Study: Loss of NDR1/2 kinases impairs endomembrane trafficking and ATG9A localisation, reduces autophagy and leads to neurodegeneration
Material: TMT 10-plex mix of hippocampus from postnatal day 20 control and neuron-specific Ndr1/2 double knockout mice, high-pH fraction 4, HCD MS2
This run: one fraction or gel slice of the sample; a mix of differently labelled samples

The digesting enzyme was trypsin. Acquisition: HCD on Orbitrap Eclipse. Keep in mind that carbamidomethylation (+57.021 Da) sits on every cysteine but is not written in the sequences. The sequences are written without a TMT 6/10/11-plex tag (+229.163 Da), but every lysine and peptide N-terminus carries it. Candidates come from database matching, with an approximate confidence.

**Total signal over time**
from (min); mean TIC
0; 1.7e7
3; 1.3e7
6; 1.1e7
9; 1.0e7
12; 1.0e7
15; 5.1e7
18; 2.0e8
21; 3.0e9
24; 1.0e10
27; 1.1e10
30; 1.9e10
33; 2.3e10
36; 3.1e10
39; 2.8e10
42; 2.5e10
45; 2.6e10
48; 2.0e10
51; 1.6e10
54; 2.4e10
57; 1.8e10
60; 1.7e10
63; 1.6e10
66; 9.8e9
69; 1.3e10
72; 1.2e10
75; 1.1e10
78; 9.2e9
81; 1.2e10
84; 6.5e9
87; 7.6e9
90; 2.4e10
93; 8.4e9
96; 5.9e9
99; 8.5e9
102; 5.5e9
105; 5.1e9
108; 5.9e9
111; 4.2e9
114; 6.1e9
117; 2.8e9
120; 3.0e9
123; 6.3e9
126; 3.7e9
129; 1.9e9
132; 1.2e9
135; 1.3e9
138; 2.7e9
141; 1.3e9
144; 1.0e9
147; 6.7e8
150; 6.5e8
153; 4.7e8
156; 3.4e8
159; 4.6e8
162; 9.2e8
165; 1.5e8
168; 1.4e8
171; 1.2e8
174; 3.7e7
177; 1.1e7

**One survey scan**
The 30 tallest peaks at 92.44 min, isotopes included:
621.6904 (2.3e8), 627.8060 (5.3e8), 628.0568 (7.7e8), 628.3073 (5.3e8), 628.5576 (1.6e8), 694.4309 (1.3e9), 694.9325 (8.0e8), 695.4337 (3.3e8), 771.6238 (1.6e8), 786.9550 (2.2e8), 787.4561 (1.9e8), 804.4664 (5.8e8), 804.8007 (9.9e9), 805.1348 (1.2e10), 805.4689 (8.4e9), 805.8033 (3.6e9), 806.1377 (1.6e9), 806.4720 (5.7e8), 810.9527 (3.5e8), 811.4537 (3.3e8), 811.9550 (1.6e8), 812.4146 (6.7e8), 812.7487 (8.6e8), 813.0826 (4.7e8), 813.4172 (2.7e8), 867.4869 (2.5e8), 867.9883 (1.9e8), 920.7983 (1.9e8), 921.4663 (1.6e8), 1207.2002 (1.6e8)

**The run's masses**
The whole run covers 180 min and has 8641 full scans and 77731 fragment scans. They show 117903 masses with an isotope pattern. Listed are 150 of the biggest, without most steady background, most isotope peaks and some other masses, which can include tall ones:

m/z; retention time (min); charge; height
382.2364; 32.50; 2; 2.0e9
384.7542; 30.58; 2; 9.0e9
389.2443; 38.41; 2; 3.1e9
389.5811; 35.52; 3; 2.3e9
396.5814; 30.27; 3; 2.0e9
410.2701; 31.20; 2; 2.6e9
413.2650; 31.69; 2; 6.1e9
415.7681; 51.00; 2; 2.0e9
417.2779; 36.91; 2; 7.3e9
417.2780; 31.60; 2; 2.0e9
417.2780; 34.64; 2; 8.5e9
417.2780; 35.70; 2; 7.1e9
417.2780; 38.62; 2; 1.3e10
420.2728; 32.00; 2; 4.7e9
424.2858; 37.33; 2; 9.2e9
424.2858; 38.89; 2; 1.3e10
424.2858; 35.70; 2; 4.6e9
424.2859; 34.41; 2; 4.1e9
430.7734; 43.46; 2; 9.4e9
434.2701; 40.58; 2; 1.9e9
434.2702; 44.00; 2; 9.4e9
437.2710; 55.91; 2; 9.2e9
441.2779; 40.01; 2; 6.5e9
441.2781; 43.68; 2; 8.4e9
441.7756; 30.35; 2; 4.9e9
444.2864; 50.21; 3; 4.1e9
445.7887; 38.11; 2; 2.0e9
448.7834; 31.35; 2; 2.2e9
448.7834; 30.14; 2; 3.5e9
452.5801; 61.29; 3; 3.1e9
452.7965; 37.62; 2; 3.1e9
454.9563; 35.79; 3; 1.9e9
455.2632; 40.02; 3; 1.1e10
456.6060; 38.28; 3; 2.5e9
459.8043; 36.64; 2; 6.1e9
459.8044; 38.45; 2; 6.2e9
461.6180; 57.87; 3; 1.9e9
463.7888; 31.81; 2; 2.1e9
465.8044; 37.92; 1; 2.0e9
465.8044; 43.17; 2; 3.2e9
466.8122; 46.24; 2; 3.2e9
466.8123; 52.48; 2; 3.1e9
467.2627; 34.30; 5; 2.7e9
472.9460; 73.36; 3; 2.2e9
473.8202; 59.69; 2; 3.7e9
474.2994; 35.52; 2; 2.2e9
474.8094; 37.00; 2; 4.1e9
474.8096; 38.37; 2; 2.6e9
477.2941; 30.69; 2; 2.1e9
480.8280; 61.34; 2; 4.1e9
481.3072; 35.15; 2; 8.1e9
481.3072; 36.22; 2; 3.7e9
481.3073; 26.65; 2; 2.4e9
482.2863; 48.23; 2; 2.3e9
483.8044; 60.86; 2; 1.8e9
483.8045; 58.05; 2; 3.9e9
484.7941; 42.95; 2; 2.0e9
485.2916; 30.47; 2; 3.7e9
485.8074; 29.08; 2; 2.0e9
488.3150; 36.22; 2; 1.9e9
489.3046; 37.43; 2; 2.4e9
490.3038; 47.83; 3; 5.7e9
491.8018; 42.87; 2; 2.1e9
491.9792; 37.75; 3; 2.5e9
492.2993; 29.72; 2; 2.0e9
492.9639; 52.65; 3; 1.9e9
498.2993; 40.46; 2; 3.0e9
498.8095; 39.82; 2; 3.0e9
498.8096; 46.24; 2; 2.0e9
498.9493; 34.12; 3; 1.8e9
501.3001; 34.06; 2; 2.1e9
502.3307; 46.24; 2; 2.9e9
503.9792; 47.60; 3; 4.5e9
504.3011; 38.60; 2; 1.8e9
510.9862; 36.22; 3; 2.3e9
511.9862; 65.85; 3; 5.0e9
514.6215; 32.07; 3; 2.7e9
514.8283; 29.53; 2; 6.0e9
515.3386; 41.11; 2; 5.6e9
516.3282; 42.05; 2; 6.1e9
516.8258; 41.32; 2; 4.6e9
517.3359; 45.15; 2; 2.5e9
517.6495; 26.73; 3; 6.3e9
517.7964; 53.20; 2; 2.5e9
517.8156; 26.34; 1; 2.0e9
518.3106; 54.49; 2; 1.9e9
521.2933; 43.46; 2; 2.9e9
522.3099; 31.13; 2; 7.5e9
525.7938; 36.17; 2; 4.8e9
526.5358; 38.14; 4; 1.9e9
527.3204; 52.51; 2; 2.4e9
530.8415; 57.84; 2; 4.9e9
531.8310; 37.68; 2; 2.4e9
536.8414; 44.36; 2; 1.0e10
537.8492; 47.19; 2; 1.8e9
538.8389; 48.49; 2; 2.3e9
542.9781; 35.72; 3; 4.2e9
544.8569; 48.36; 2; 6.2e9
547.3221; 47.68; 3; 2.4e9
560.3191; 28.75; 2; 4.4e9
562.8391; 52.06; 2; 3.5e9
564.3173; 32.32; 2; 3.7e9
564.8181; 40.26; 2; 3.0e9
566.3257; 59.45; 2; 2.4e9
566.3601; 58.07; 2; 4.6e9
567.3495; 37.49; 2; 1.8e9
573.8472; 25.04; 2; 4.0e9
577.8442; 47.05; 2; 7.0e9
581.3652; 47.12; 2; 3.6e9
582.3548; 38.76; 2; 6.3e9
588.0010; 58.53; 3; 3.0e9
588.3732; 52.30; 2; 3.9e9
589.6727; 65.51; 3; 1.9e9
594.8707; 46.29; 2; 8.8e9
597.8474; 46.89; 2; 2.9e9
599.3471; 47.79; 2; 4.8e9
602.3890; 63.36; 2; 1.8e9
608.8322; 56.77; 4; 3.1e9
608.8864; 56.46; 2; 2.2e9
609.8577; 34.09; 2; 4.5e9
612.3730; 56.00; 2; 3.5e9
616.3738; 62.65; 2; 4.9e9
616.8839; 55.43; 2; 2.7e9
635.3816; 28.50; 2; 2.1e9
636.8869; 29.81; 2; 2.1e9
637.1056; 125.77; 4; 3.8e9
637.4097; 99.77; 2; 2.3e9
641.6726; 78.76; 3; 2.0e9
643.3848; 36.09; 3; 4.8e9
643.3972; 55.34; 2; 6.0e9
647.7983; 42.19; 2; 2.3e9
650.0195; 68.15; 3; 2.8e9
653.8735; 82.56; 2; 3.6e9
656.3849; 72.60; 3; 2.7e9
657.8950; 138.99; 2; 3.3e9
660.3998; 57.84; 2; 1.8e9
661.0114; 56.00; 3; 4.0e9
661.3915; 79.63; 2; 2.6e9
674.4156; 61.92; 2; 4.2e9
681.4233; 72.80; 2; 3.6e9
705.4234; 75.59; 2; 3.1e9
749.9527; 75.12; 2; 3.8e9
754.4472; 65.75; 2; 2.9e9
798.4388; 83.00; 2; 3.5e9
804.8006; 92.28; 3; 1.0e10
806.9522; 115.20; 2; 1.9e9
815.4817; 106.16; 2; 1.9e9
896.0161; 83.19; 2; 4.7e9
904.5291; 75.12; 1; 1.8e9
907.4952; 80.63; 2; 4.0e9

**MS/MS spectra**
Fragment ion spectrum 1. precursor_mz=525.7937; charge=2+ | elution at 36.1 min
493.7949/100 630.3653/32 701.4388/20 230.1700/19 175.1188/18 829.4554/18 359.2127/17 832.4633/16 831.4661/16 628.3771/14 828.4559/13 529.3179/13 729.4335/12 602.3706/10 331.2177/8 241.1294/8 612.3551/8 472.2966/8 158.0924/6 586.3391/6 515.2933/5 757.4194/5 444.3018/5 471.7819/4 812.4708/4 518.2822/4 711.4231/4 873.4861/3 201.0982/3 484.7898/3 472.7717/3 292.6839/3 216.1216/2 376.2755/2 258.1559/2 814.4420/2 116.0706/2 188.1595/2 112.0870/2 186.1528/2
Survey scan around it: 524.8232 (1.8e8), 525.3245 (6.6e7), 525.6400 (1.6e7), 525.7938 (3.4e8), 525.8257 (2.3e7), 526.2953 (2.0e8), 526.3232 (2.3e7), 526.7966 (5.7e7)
Peptide matches:
1. ELGTVM[+15.9949]R 99%
Interpreted peaks: y1 (175.1188), b1 (359.2127), b2 (472.2966), b3 (529.3179), b4 (630.3653), b5 (729.4335), y1-NH3 (158.0924), y2-CH4SO (258.1559), y5-CH4SO (515.2933), y6-CH4SO (628.3771), b4-H2O (612.3551), b5-H2O (711.4231), b6-CH4SO (812.4708), a1 (331.2177), a2 (444.3018), a4 (602.3706), a5 (701.4388), precursor-CH4SO++ (493.7949), imm(R-NH3) (112.0870), whole tag (230.1700)

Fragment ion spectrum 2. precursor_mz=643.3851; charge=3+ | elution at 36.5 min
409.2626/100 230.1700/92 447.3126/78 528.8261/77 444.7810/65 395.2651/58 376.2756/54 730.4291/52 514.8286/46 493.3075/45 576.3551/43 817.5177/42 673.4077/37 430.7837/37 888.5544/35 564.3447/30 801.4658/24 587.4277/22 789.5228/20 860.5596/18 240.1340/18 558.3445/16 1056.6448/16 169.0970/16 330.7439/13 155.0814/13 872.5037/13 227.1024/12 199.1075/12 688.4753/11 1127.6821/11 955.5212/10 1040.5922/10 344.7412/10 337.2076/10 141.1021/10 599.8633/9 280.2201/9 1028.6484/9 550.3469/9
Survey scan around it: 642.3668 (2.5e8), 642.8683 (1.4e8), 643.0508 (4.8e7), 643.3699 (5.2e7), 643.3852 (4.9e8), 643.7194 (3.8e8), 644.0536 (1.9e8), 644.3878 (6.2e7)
Peptide matches:
1. KTEAPAAAGPEAK 99%
Interpreted peaks: y1 (376.2756), y2 (447.3126), y3 (576.3551), y4 (673.4077), y4++ (337.2076), y5 (730.4291), y6 (801.4658), y7 (872.5037), y9 (1040.5922), b1 (587.4277), b2 (688.4753), b2++ (344.7412), b3 (817.5177), b3++ (409.2626), b4 (888.5544), b4++ (444.7810), b5++ (493.3075), b6 (1056.6448), b6++ (528.8261), b7 (1127.6821), b7++ (564.3447), b8++ (599.8633), y3-H2O (558.3445), a3 (789.5228), a4 (860.5596), a6 (1028.6484), internal AP-CO (141.1021), internal GP (155.0814), internal AP (169.0970), internal PE-CO (199.1075), internal PE (227.1024), internal APA (240.1340), whole tag (230.1700)

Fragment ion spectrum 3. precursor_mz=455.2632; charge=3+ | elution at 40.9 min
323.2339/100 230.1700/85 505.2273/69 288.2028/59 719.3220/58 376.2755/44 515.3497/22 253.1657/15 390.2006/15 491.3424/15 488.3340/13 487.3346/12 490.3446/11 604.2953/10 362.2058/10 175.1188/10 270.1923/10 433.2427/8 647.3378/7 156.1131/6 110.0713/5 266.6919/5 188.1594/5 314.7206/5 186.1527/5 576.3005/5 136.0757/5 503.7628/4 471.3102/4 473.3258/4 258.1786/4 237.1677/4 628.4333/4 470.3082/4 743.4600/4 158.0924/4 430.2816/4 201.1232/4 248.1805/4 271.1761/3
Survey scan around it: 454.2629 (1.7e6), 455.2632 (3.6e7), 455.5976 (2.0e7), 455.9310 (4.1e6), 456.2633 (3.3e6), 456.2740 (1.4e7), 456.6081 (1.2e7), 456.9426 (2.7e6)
Peptide matches:
1. CDVDIRK 99%
Interpreted peaks: y1 (376.2755), y2++ (266.6919), y3++ (323.2339), y5++ (430.2816), b1 (390.2006), b2 (505.2273), b3 (604.2953), b4 (719.3220), y2-NH3 (515.3497), y2-NH3++ (258.1786), y3-NH3 (628.4333), y3-NH3++ (314.7206), y4-NH3 (743.4600), a1 (362.2058), a3 (576.3005), internal IR (270.1923), whole tag (230.1700)

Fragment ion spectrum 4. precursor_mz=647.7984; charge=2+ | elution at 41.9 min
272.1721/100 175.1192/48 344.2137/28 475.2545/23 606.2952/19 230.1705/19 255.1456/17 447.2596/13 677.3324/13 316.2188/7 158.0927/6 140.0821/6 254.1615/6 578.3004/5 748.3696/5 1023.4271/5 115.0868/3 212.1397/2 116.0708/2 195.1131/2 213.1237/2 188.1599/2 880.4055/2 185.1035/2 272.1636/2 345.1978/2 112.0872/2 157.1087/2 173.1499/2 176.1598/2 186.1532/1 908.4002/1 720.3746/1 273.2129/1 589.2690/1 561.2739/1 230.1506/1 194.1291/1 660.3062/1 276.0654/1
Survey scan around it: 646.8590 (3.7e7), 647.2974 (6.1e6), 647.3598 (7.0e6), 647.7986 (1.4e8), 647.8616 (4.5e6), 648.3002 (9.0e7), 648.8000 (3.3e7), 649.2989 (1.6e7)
Peptide matches:
1. NMMAACDPR 99%
Interpreted peaks: y1 (175.1192), y2 (272.1721), b1 (344.2137), b2 (475.2545), b3 (606.2952), b4 (677.3324), b5 (748.3696), b6 (908.4002), b7 (1023.4271), y1-H2O (157.1087), y1-NH3 (158.0927), y2-H2O (254.1615), y2-NH3 (255.1456), b3-NH3 (589.2690), b4-NH3 (660.3062), a1 (316.2188), a2 (447.2596), a3 (578.3004), a5 (720.3746), a6 (880.4055), internal CD (276.0654), imm(R-NH3) (112.0872), whole tag (230.1705)

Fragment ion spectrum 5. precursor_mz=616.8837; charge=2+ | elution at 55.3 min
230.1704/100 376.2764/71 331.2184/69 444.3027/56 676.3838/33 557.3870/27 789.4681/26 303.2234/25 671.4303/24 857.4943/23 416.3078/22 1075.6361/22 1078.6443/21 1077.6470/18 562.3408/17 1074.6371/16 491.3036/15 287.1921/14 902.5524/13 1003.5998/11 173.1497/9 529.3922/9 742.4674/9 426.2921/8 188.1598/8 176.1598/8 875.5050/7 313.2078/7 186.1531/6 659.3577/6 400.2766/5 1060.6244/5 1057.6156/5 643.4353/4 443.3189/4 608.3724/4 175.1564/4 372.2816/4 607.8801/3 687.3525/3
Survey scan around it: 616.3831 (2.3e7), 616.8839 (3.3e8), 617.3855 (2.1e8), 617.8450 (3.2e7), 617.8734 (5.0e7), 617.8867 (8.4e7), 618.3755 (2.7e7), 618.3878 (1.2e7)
Peptide matches:
1. TIINADK 99%
Interpreted peaks: y1 (376.2764), y2 (491.3036), y3 (562.3408), y4 (676.3838), y5 (789.4681), y6 (902.5524), b1 (331.2184), b2 (444.3027), b3 (557.3870), b4 (671.4303), b5 (742.4674), b6 (857.4943), y4-NH3 (659.3577), b2-H2O (426.2921), a1 (303.2234), a2 (416.3078), a3 (529.3922), a4 (643.4353), precursor-H2O++ (607.8801), precursor-NH3++ (608.3724), whole tag (230.1704)

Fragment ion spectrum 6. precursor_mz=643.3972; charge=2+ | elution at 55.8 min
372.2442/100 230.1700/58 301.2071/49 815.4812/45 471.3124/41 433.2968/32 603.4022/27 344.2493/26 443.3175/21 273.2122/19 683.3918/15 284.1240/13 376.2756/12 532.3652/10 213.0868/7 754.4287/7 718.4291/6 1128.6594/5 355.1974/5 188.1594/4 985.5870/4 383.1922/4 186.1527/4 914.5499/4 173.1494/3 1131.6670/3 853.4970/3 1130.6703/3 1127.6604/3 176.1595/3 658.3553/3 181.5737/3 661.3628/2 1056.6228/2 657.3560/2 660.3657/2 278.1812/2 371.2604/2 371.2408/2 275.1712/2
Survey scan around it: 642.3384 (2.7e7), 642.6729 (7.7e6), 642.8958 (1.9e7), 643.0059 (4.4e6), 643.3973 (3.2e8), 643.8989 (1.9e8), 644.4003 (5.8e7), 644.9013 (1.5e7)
Peptide matches:
1. AAVPDAVGK 99%
Interpreted peaks: y1 (376.2756), y2 (433.2968), y3 (532.3652), y4 (603.4022), y5 (718.4291), y6 (815.4812), y7 (914.5499), y8 (985.5870), b1 (301.2071), b2 (372.2442), b3 (471.3124), b5 (683.3918), b6 (754.4287), b7 (853.4970), a1 (273.2122), a2 (344.2493), a3 (443.3175), internal PD (213.0868), internal PDA (284.1240), internal AVPD (383.1922), whole tag (230.1700)

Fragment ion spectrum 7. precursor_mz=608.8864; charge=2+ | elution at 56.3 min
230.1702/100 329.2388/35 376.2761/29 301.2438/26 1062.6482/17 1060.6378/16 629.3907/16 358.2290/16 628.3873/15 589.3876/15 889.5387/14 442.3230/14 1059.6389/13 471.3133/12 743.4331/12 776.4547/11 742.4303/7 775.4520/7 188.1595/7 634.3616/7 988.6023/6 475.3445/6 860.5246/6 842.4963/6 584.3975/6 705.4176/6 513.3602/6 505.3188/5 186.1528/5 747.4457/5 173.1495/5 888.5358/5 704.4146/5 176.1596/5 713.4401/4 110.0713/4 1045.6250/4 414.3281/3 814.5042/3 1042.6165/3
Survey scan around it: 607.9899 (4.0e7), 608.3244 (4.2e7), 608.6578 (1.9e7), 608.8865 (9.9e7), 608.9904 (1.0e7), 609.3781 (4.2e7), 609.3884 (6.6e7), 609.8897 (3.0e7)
Peptide matches:
1. VIADNVK 99%
Interpreted peaks: y1 (376.2761), y2 (475.3445), y3 (589.3876), y4 (704.4146), y5 (775.4520), y6 (888.5358), b1 (329.2388), b2 (442.3230), b3 (513.3602), b4 (628.3873), b5 (742.4303), a1 (301.2438), a2 (414.3281), whole tag (230.1702)

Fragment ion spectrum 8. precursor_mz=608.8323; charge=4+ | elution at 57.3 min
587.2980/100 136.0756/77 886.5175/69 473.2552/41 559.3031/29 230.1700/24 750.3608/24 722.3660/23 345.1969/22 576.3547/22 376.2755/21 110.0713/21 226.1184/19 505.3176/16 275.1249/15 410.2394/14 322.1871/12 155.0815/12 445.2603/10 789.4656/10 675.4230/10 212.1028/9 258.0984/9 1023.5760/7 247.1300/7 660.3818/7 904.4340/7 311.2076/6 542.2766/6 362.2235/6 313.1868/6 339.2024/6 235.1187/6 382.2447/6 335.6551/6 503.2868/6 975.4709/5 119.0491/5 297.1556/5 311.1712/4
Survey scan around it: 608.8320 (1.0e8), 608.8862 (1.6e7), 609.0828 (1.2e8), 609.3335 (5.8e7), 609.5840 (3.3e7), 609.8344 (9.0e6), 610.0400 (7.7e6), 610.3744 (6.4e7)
Peptide matches:
1. DQNYPGAIAIHHPNVAEK 99%
Interpreted peaks: y1 (376.2755), y2 (505.3176), y3 (576.3547), y4 (675.4230), y5 (789.4656), y6 (886.5175), y7 (1023.5760), b1 (345.1969), b2 (473.2552), b3 (587.2980), b4 (750.3608), b6 (904.4340), b7 (975.4709), y7-H2O++ (503.2868), a2 (445.2603), a3 (559.3031), a4 (722.3660), internal PG (155.0815), internal PN (212.1028), internal PGA (226.1184), internal HP (235.1187), internal HH-CO (247.1300), internal HH (275.1249), internal PNV (311.1712), internal GAIA (313.1868), internal AIH (322.1871), internal PGAI (339.2024), internal PGAIA (410.2394), imm(H) (110.0713), imm(Y) (136.0756), whole tag (230.1700)

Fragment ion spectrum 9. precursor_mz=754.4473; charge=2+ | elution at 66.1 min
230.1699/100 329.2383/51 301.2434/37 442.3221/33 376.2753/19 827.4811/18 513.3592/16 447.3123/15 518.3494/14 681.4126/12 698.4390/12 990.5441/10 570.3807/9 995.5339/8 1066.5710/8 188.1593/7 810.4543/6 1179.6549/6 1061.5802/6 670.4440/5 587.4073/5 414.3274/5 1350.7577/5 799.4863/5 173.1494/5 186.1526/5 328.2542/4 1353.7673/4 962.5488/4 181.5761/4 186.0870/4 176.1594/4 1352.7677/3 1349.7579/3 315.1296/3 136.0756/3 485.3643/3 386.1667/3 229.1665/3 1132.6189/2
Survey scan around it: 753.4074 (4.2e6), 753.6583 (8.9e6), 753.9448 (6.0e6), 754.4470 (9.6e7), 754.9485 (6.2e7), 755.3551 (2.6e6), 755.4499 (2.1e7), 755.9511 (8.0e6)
Peptide matches:
1. VLAGQEYAAK 99%
Interpreted peaks: y1 (376.2753), y2 (447.3123), y3 (518.3494), y4 (681.4126), y5 (810.4543), y7 (995.5339), y8 (1066.5710), y9 (1179.6549), b1 (329.2383), b2 (442.3221), b3 (513.3592), b4 (570.3807), b5 (698.4390), b6 (827.4811), b7 (990.5441), b8 (1061.5802), b9 (1132.6189), a1 (301.2434), a2 (414.3274), a3 (485.3643), a5 (670.4440), a6 (799.4863), a7 (962.5488), internal GQ (186.0870), internal GQE (315.1296), internal AGQE (386.1667), imm(Y) (136.0756), whole tag (230.1699)

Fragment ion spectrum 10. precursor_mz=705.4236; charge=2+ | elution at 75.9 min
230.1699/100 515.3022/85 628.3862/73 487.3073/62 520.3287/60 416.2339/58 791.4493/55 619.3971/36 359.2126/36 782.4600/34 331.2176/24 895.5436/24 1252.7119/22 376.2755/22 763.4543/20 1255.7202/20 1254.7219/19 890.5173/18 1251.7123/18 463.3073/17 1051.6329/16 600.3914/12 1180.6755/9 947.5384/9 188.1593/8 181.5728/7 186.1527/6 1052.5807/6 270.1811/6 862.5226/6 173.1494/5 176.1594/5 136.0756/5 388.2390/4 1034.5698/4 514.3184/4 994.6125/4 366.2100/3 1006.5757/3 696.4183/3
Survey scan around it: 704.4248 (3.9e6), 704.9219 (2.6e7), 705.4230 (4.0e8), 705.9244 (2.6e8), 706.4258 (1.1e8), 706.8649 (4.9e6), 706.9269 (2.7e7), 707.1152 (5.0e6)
Peptide matches:
1. EGVLYVGSK 99%
Interpreted peaks: y1 (376.2755), y2 (463.3073), y3 (520.3287), y4 (619.3971), y5 (782.4600), y6 (895.5436), y7 (994.6125), y8 (1051.6329), b1 (359.2126), b2 (416.2339), b3 (515.3022), b4 (628.3862), b5 (791.4493), b6 (890.5173), b7 (947.5384), b8 (1034.5698), a1 (331.2176), a2 (388.2390), a3 (487.3073), a4 (600.3914), a5 (763.4543), a6 (862.5226), a8 (1006.5757), precursor-H2O++ (696.4183), internal GVL (270.1811), imm(Y) (136.0756), whole tag (230.1699)

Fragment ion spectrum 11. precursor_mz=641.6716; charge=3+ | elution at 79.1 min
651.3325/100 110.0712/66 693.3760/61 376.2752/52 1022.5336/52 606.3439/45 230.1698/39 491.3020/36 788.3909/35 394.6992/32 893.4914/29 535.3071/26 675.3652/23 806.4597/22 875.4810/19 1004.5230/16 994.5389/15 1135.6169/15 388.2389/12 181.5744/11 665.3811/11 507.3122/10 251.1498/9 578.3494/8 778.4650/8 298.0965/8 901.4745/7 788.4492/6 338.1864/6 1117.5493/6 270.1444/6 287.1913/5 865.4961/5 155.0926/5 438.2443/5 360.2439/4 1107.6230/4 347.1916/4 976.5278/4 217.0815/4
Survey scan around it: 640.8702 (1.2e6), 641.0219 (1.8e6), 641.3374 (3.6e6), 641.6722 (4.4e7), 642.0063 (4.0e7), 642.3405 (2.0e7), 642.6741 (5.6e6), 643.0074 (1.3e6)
Peptide matches:
1. GTFASLSELHCDK 99%
Interpreted peaks: y1 (376.2752), y2 (491.3020), y3 (651.3325), y4 (788.3909), y4++ (394.6992), y5 (901.4745), y7 (1117.5493), b1 (287.1913), b2 (388.2389), b3 (535.3071), b4 (606.3439), b5 (693.3760), b6 (806.4597), b7 (893.4914), b8 (1022.5336), b9 (1135.6169), b5-H2O (675.3652), b6-H2O (788.4492), b7-H2O (875.4810), b8-H2O (1004.5230), a2 (360.2439), a3 (507.3122), a4 (578.3494), a5 (665.3811), a6 (778.4650), a7 (865.4961), a8 (994.5389), a9 (1107.6230), internal SE (217.0815), internal LH (251.1498), internal HC (298.0965), imm(H) (110.0712), whole tag (230.1698)

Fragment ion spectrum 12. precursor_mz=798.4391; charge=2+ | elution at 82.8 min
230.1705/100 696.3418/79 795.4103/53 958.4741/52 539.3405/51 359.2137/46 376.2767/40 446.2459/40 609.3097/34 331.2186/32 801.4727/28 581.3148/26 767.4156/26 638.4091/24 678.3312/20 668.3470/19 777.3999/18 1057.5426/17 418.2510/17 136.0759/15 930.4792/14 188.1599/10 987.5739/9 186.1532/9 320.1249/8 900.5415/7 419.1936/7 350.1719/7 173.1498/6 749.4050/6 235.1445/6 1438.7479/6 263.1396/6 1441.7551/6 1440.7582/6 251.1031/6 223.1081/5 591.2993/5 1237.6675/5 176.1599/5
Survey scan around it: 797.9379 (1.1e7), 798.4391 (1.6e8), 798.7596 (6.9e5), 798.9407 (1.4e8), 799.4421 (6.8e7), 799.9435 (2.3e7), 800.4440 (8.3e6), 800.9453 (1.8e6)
Peptide matches:
1. ESYSVYVYK 99%
Interpreted peaks: y1 (376.2767), y2 (539.3405), y3 (638.4091), y4 (801.4727), y5 (900.5415), y6 (987.5739), y8 (1237.6675), b1 (359.2137), b2 (446.2459), b3 (609.3097), b4 (696.3418), b5 (795.4103), b6 (958.4741), b7 (1057.5426), b3-H2O (591.2993), b4-H2O (678.3312), b5-H2O (777.3999), a1 (331.2186), a2 (418.2510), a3 (581.3148), a4 (668.3470), a5 (767.4156), a6 (930.4792), internal SY-CO (223.1081), internal VY-CO (235.1445), internal SY (251.1031), internal VY (263.1396), internal YSV (350.1719), imm(Y) (136.0759), whole tag (230.1705)

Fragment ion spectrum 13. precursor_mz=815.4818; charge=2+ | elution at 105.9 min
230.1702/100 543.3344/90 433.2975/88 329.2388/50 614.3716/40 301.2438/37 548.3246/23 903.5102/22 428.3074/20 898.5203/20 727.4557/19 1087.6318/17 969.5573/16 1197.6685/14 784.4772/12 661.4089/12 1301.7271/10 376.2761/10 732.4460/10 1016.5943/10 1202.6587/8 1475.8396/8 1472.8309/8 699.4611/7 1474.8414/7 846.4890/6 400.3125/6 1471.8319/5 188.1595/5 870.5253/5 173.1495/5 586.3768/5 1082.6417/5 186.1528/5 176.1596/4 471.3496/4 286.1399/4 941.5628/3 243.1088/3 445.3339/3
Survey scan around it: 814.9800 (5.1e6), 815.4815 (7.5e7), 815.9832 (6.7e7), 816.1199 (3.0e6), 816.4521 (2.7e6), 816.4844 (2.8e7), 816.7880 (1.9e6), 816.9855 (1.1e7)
Peptide matches:
1. VVDALGNAIDGK 99%
Interpreted peaks: y1 (376.2761), y2 (433.2975), y3 (548.3246), y4 (661.4089), y5 (732.4460), y6 (846.4890), y7 (903.5102), y8 (1016.5943), y9 (1087.6318), y10 (1202.6587), y11 (1301.7271), b1 (329.2388), b2 (428.3074), b3 (543.3344), b4 (614.3716), b5 (727.4557), b6 (784.4772), b7 (898.5203), b8 (969.5573), b9 (1082.6417), b10 (1197.6685), a1 (301.2438), a2 (400.3125), a4 (586.3768), a5 (699.4611), a7 (870.5253), a8 (941.5628), internal GNA (243.1088), internal VDA (286.1399), whole tag (230.1702)

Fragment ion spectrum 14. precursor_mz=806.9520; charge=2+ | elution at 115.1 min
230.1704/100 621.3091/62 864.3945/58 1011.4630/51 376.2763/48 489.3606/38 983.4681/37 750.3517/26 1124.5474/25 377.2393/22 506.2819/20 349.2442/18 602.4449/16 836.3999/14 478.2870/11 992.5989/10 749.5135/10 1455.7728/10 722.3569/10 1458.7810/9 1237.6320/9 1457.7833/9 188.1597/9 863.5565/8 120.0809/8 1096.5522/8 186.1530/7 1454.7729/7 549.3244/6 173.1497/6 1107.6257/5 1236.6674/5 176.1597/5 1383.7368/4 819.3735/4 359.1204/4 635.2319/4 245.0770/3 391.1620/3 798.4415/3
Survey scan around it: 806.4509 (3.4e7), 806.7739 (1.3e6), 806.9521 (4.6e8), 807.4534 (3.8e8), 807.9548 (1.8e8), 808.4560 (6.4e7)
Peptide matches:
1. FEDENFILK 99%
Interpreted peaks: y1 (376.2763), y2 (489.3606), y3 (602.4449), y4 (749.5135), y5 (863.5565), y6 (992.5989), y7 (1107.6257), y8 (1236.6674), b1 (377.2393), b2 (506.2819), b3 (621.3091), b4 (750.3517), b5 (864.3945), b6 (1011.4630), b7 (1124.5474), b8 (1237.6320), a1 (349.2442), a2 (478.2870), a4 (722.3569), a5 (836.3999), a6 (983.4681), a7 (1096.5522), precursor-NH3++ (798.4415), internal ED (245.0770), internal DEN (359.1204), internal ENF (391.1620), imm(F) (120.0809), whole tag (230.1704)

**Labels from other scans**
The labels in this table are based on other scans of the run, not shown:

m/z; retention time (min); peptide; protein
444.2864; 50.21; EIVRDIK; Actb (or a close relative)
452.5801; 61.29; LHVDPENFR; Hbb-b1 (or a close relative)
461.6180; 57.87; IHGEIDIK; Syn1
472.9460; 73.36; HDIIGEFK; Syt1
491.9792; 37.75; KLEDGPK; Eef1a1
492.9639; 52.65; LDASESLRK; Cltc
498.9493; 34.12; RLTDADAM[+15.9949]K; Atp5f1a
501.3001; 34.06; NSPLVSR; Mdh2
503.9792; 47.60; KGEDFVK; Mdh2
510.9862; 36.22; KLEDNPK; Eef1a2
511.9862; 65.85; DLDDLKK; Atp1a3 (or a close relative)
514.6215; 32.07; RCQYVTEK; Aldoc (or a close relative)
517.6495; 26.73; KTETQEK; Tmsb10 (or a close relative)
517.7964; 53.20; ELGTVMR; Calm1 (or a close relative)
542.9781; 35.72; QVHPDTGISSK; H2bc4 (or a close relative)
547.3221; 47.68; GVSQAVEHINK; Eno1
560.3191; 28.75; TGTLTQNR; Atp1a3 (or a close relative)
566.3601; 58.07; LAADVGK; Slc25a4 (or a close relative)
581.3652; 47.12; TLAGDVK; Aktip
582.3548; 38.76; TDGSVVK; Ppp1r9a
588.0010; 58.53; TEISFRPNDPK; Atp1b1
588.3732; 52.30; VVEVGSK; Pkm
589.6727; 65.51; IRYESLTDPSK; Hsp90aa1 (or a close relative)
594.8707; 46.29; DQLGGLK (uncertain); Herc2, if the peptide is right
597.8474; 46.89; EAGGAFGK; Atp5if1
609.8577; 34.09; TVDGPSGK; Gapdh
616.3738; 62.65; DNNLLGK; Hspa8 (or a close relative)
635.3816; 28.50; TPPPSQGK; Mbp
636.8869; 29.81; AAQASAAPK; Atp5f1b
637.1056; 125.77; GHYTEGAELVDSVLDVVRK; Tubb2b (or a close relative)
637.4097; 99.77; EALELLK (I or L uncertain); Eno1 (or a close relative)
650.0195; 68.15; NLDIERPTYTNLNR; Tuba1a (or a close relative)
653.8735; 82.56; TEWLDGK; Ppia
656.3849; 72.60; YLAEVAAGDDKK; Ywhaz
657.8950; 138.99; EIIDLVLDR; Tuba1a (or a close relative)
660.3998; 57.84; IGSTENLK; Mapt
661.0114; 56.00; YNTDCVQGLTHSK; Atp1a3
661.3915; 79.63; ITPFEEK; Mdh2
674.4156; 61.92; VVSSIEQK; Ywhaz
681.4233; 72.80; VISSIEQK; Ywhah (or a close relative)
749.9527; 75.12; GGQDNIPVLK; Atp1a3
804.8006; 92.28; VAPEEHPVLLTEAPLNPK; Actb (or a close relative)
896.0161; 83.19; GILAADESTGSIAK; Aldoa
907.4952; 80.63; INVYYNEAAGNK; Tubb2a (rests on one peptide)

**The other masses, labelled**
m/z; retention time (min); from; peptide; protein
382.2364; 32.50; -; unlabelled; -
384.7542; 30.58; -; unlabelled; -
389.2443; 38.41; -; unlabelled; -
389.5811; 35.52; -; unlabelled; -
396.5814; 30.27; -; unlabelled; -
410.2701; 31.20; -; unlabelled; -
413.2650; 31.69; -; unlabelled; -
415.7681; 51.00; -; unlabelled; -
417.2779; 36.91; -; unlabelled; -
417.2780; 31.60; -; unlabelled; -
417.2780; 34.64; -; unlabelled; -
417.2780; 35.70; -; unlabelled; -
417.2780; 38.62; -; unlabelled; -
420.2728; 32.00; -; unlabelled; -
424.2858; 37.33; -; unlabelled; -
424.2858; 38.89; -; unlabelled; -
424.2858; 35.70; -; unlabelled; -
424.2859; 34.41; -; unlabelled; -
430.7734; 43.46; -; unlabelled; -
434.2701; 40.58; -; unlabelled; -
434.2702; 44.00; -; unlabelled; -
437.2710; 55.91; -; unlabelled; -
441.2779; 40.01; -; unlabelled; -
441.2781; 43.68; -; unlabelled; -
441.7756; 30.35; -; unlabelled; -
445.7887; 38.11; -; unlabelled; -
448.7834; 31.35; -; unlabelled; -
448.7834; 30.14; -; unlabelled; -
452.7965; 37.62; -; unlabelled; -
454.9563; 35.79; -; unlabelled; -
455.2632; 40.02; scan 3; CDVDIRK; Actb (or a close relative)
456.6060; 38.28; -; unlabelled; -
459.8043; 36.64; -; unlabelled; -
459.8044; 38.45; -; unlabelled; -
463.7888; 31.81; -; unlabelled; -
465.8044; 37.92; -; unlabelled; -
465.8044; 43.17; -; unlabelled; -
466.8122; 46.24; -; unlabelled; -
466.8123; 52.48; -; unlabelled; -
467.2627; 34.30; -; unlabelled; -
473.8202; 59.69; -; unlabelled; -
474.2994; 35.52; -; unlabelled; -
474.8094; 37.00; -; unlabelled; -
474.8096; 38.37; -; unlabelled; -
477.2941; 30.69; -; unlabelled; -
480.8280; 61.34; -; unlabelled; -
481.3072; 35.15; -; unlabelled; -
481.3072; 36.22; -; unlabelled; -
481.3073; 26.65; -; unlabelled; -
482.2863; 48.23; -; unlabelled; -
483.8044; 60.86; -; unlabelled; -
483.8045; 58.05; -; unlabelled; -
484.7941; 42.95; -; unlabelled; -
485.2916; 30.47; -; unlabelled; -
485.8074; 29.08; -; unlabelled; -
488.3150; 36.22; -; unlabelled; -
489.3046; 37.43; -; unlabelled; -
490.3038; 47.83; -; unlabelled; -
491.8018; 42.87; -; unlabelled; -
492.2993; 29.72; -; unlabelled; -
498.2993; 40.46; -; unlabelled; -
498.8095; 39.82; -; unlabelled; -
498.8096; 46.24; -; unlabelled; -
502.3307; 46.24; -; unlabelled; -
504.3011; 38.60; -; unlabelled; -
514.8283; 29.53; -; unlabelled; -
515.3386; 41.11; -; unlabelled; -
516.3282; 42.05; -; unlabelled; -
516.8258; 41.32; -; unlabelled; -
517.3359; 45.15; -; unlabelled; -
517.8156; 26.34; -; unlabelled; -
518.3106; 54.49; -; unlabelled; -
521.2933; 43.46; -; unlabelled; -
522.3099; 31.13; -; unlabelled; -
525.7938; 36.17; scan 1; ELGTVM[+15.9949]R; Calm1 (or a close relative)
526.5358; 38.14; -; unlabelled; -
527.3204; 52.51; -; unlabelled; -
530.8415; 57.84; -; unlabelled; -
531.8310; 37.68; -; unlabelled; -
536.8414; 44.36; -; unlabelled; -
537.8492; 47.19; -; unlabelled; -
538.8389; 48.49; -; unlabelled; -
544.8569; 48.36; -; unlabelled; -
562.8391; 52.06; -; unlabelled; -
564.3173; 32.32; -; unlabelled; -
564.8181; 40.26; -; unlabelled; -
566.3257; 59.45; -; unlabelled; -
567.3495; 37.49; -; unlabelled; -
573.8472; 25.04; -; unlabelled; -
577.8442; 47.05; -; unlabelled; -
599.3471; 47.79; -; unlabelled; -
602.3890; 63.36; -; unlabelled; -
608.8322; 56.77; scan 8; DQNYPGAIAIHHPNVAEK; Protease 1 (P15636) of Achromobacter lyticus, a contaminant
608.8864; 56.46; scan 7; VIADNVK; Tpi1
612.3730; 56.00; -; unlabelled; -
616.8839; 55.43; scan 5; TIINADK; Ppp3r1
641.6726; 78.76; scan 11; GTFASLSELHCDK; Hbb-b1 (or a close relative)
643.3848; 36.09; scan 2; KTEAPAAAGPEAK; Basp1
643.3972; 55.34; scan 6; AAVPDAVGK; Atp1a3 (or a close relative)
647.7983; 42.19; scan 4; NMMAACDPR; Tubb2b (or a close relative)
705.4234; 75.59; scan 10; EGVLYVGSK; Snca (or a close relative)
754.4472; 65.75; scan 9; VLAGQEYAAK; Camk2a
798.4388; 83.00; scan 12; ESYSVYVYK; H2bc4 (or a close relative)
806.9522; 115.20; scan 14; FEDENFILK; Ppia
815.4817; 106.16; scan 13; VVDALGNAIDGK; Atp5f1a
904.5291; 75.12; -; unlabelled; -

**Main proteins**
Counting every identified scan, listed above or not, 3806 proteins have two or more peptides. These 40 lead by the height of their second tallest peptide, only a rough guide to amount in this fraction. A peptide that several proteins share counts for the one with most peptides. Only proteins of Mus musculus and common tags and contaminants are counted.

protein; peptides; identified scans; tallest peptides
Actin, cytoplasmic 1 (Actb, P60710); 53; 197; 1.1e10 1.0e10 4.1e9
Sodium/potassium-transporting ATPase subunit alpha-3 (Atp1a3, Q6PIC6); 46; 211; 6.0e9 5.0e9 4.4e9
Glyceraldehyde-3-phosphate dehydrogenase (Gapdh, P16858); 16; 166; 4.5e9 3.9e9 1.6e9
Histone H2B type 1-C/E/G (H2bc4, Q6ZWY9) (or a close relative); 7; 14; 4.2e9 3.5e9 9.5e8
Tubulin alpha-1A chain (Tuba1a, P68369) (or a close relative); 38; 365; 1.2e10 3.3e9 2.8e9
14-3-3 protein zeta/delta (Ywhaz, P63101); 19; 57; 4.2e9 2.7e9 7.3e8
Malate dehydrogenase, mitochondrial (Mdh2, P08249); 16; 45; 4.5e9 2.6e9 2.1e9
Tubulin beta-2B chain (Tubb2b, Q9CWF2); 30; 153; 3.8e9 2.5e9 2.3e9
Alpha-enolase (Eno1, P17182); 24; 92; 2.4e9 2.3e9 1.0e9
ADP/ATP translocase 1 (Slc25a4, P48962); 11; 28; 4.6e9 2.3e9 1.5e9
Hemoglobin subunit beta-1 (Hbb-b1, P02088); 11; 21; 3.1e9 2.0e9 8.2e8
Peptidyl-prolyl cis-trans isomerase A (Ppia, P17742); 8; 52; 3.6e9 1.9e9 2.8e8
ATP synthase F(1) complex subunit alpha, mitochondrial (Atp5f1a, Q03265); 29; 98; 1.9e9 1.8e9 1.6e9
Heat shock cognate 71 kDa protein (Hspa8, P63017); 34; 82; 4.9e9 1.7e9 1.7e9
Elongation factor 1-alpha 1 (Eef1a1, P10126); 12; 35; 2.5e9 1.7e9 8.9e8
Myelin basic protein (Mbp, P04370); 8; 18; 2.1e9 1.7e9 1.1e9
Fructose-bisphosphate aldolase A (Aldoa, P05064); 15; 28; 4.7e9 1.5e9 5.9e8
Microtubule-associated protein tau (Mapt, P10637); 14; 22; 1.8e9 1.5e9 5.9e8
ATP synthase F(1) complex catalytic subunit beta, mitochondrial (Atp5f1b, P56480); 26; 86; 2.1e9 1.4e9 1.0e9
Sodium/potassium-transporting ATPase subunit beta-1 (Atp1b1, P14094); 8; 23; 3.0e9 1.4e9 7.2e7
Malate dehydrogenase, cytoplasmic (Mdh1, P14152); 10; 17; 1.5e9 1.4e9 9.0e8
Synaptophysin (Syp, Q62277); 6; 13; 1.5e9 1.4e9 3.3e8
Elongation factor 1-alpha 2 (Eef1a2, P62631); 8; 14; 2.3e9 1.3e9 8.3e8
Dihydropyrimidinase-related protein 3 (Dpysl3, Q62188); 16; 55; 1.8e9 1.2e9 1.1e9
Dynamin-1 (Dnm1, P39053); 31; 47; 1.1e9 1.1e9 4.8e8
Calmodulin-1 (Calm1, P0DP26); 10; 31; 4.8e9 1.1e9 1.7e8
Heat shock protein HSP 90-alpha (Hsp90aa1, P07901); 24; 56; 1.9e9 1.0e9 9.5e8
Serine/threonine-protein phosphatase 2A 65 kDa regulatory subunit A alpha isoform (Ppp2r1a, Q76MZ3); 14; 19; 1.3e9 1.0e9 1.4e8
Alpha-synuclein (Snca, O55042); 5; 8; 3.1e9 1.0e9 8.3e8
Neurogranin (Nrgn, P60761); 2; 4; 1.7e9 1.0e9
Cytochrome c oxidase subunit NDUFA4 (Ndufa4, Q62425); 2; 10; 1.5e9 9.9e8
Clathrin heavy chain 1 (Cltc, Q68FD5); 47; 85; 1.9e9 9.8e8 4.5e8
Cofilin-1 (Cfl1, P18760); 8; 14; 1.7e9 9.5e8 8.1e8
Vesicle-fusing ATPase (Nsf, P46460); 38; 73; 1.2e9 9.3e8 7.7e8
Ketimine reductase mu-crystallin (Crym, O54983); 9; 20; 1.5e9 9.2e8 2.6e8
Spectrin beta chain, non-erythrocytic 1 (Sptbn1, Q62261); 109; 203; 9.2e8 8.8e8 5.5e8
Cytochrome c oxidase subunit 5B, mitochondrial (Cox5b, P19536); 8; 16; 9.8e8 8.6e8 1.6e8
Ubiquitin-ribosomal protein eS31 fusion protein (Rps27a, P62983) (or a close relative); 4; 9; 1.1e9 8.6e8 2.7e8
Spectrin alpha chain, non-erythrocytic 1 (Sptan1, P16546); 130; 244; 1.2e9 8.5e8 8.1e8
ATP synthase peripheral stalk subunit OSCP, mitochondrial (Atp5po, Q9DB20); 7; 13; 1.5e9 8.4e8 4.2e8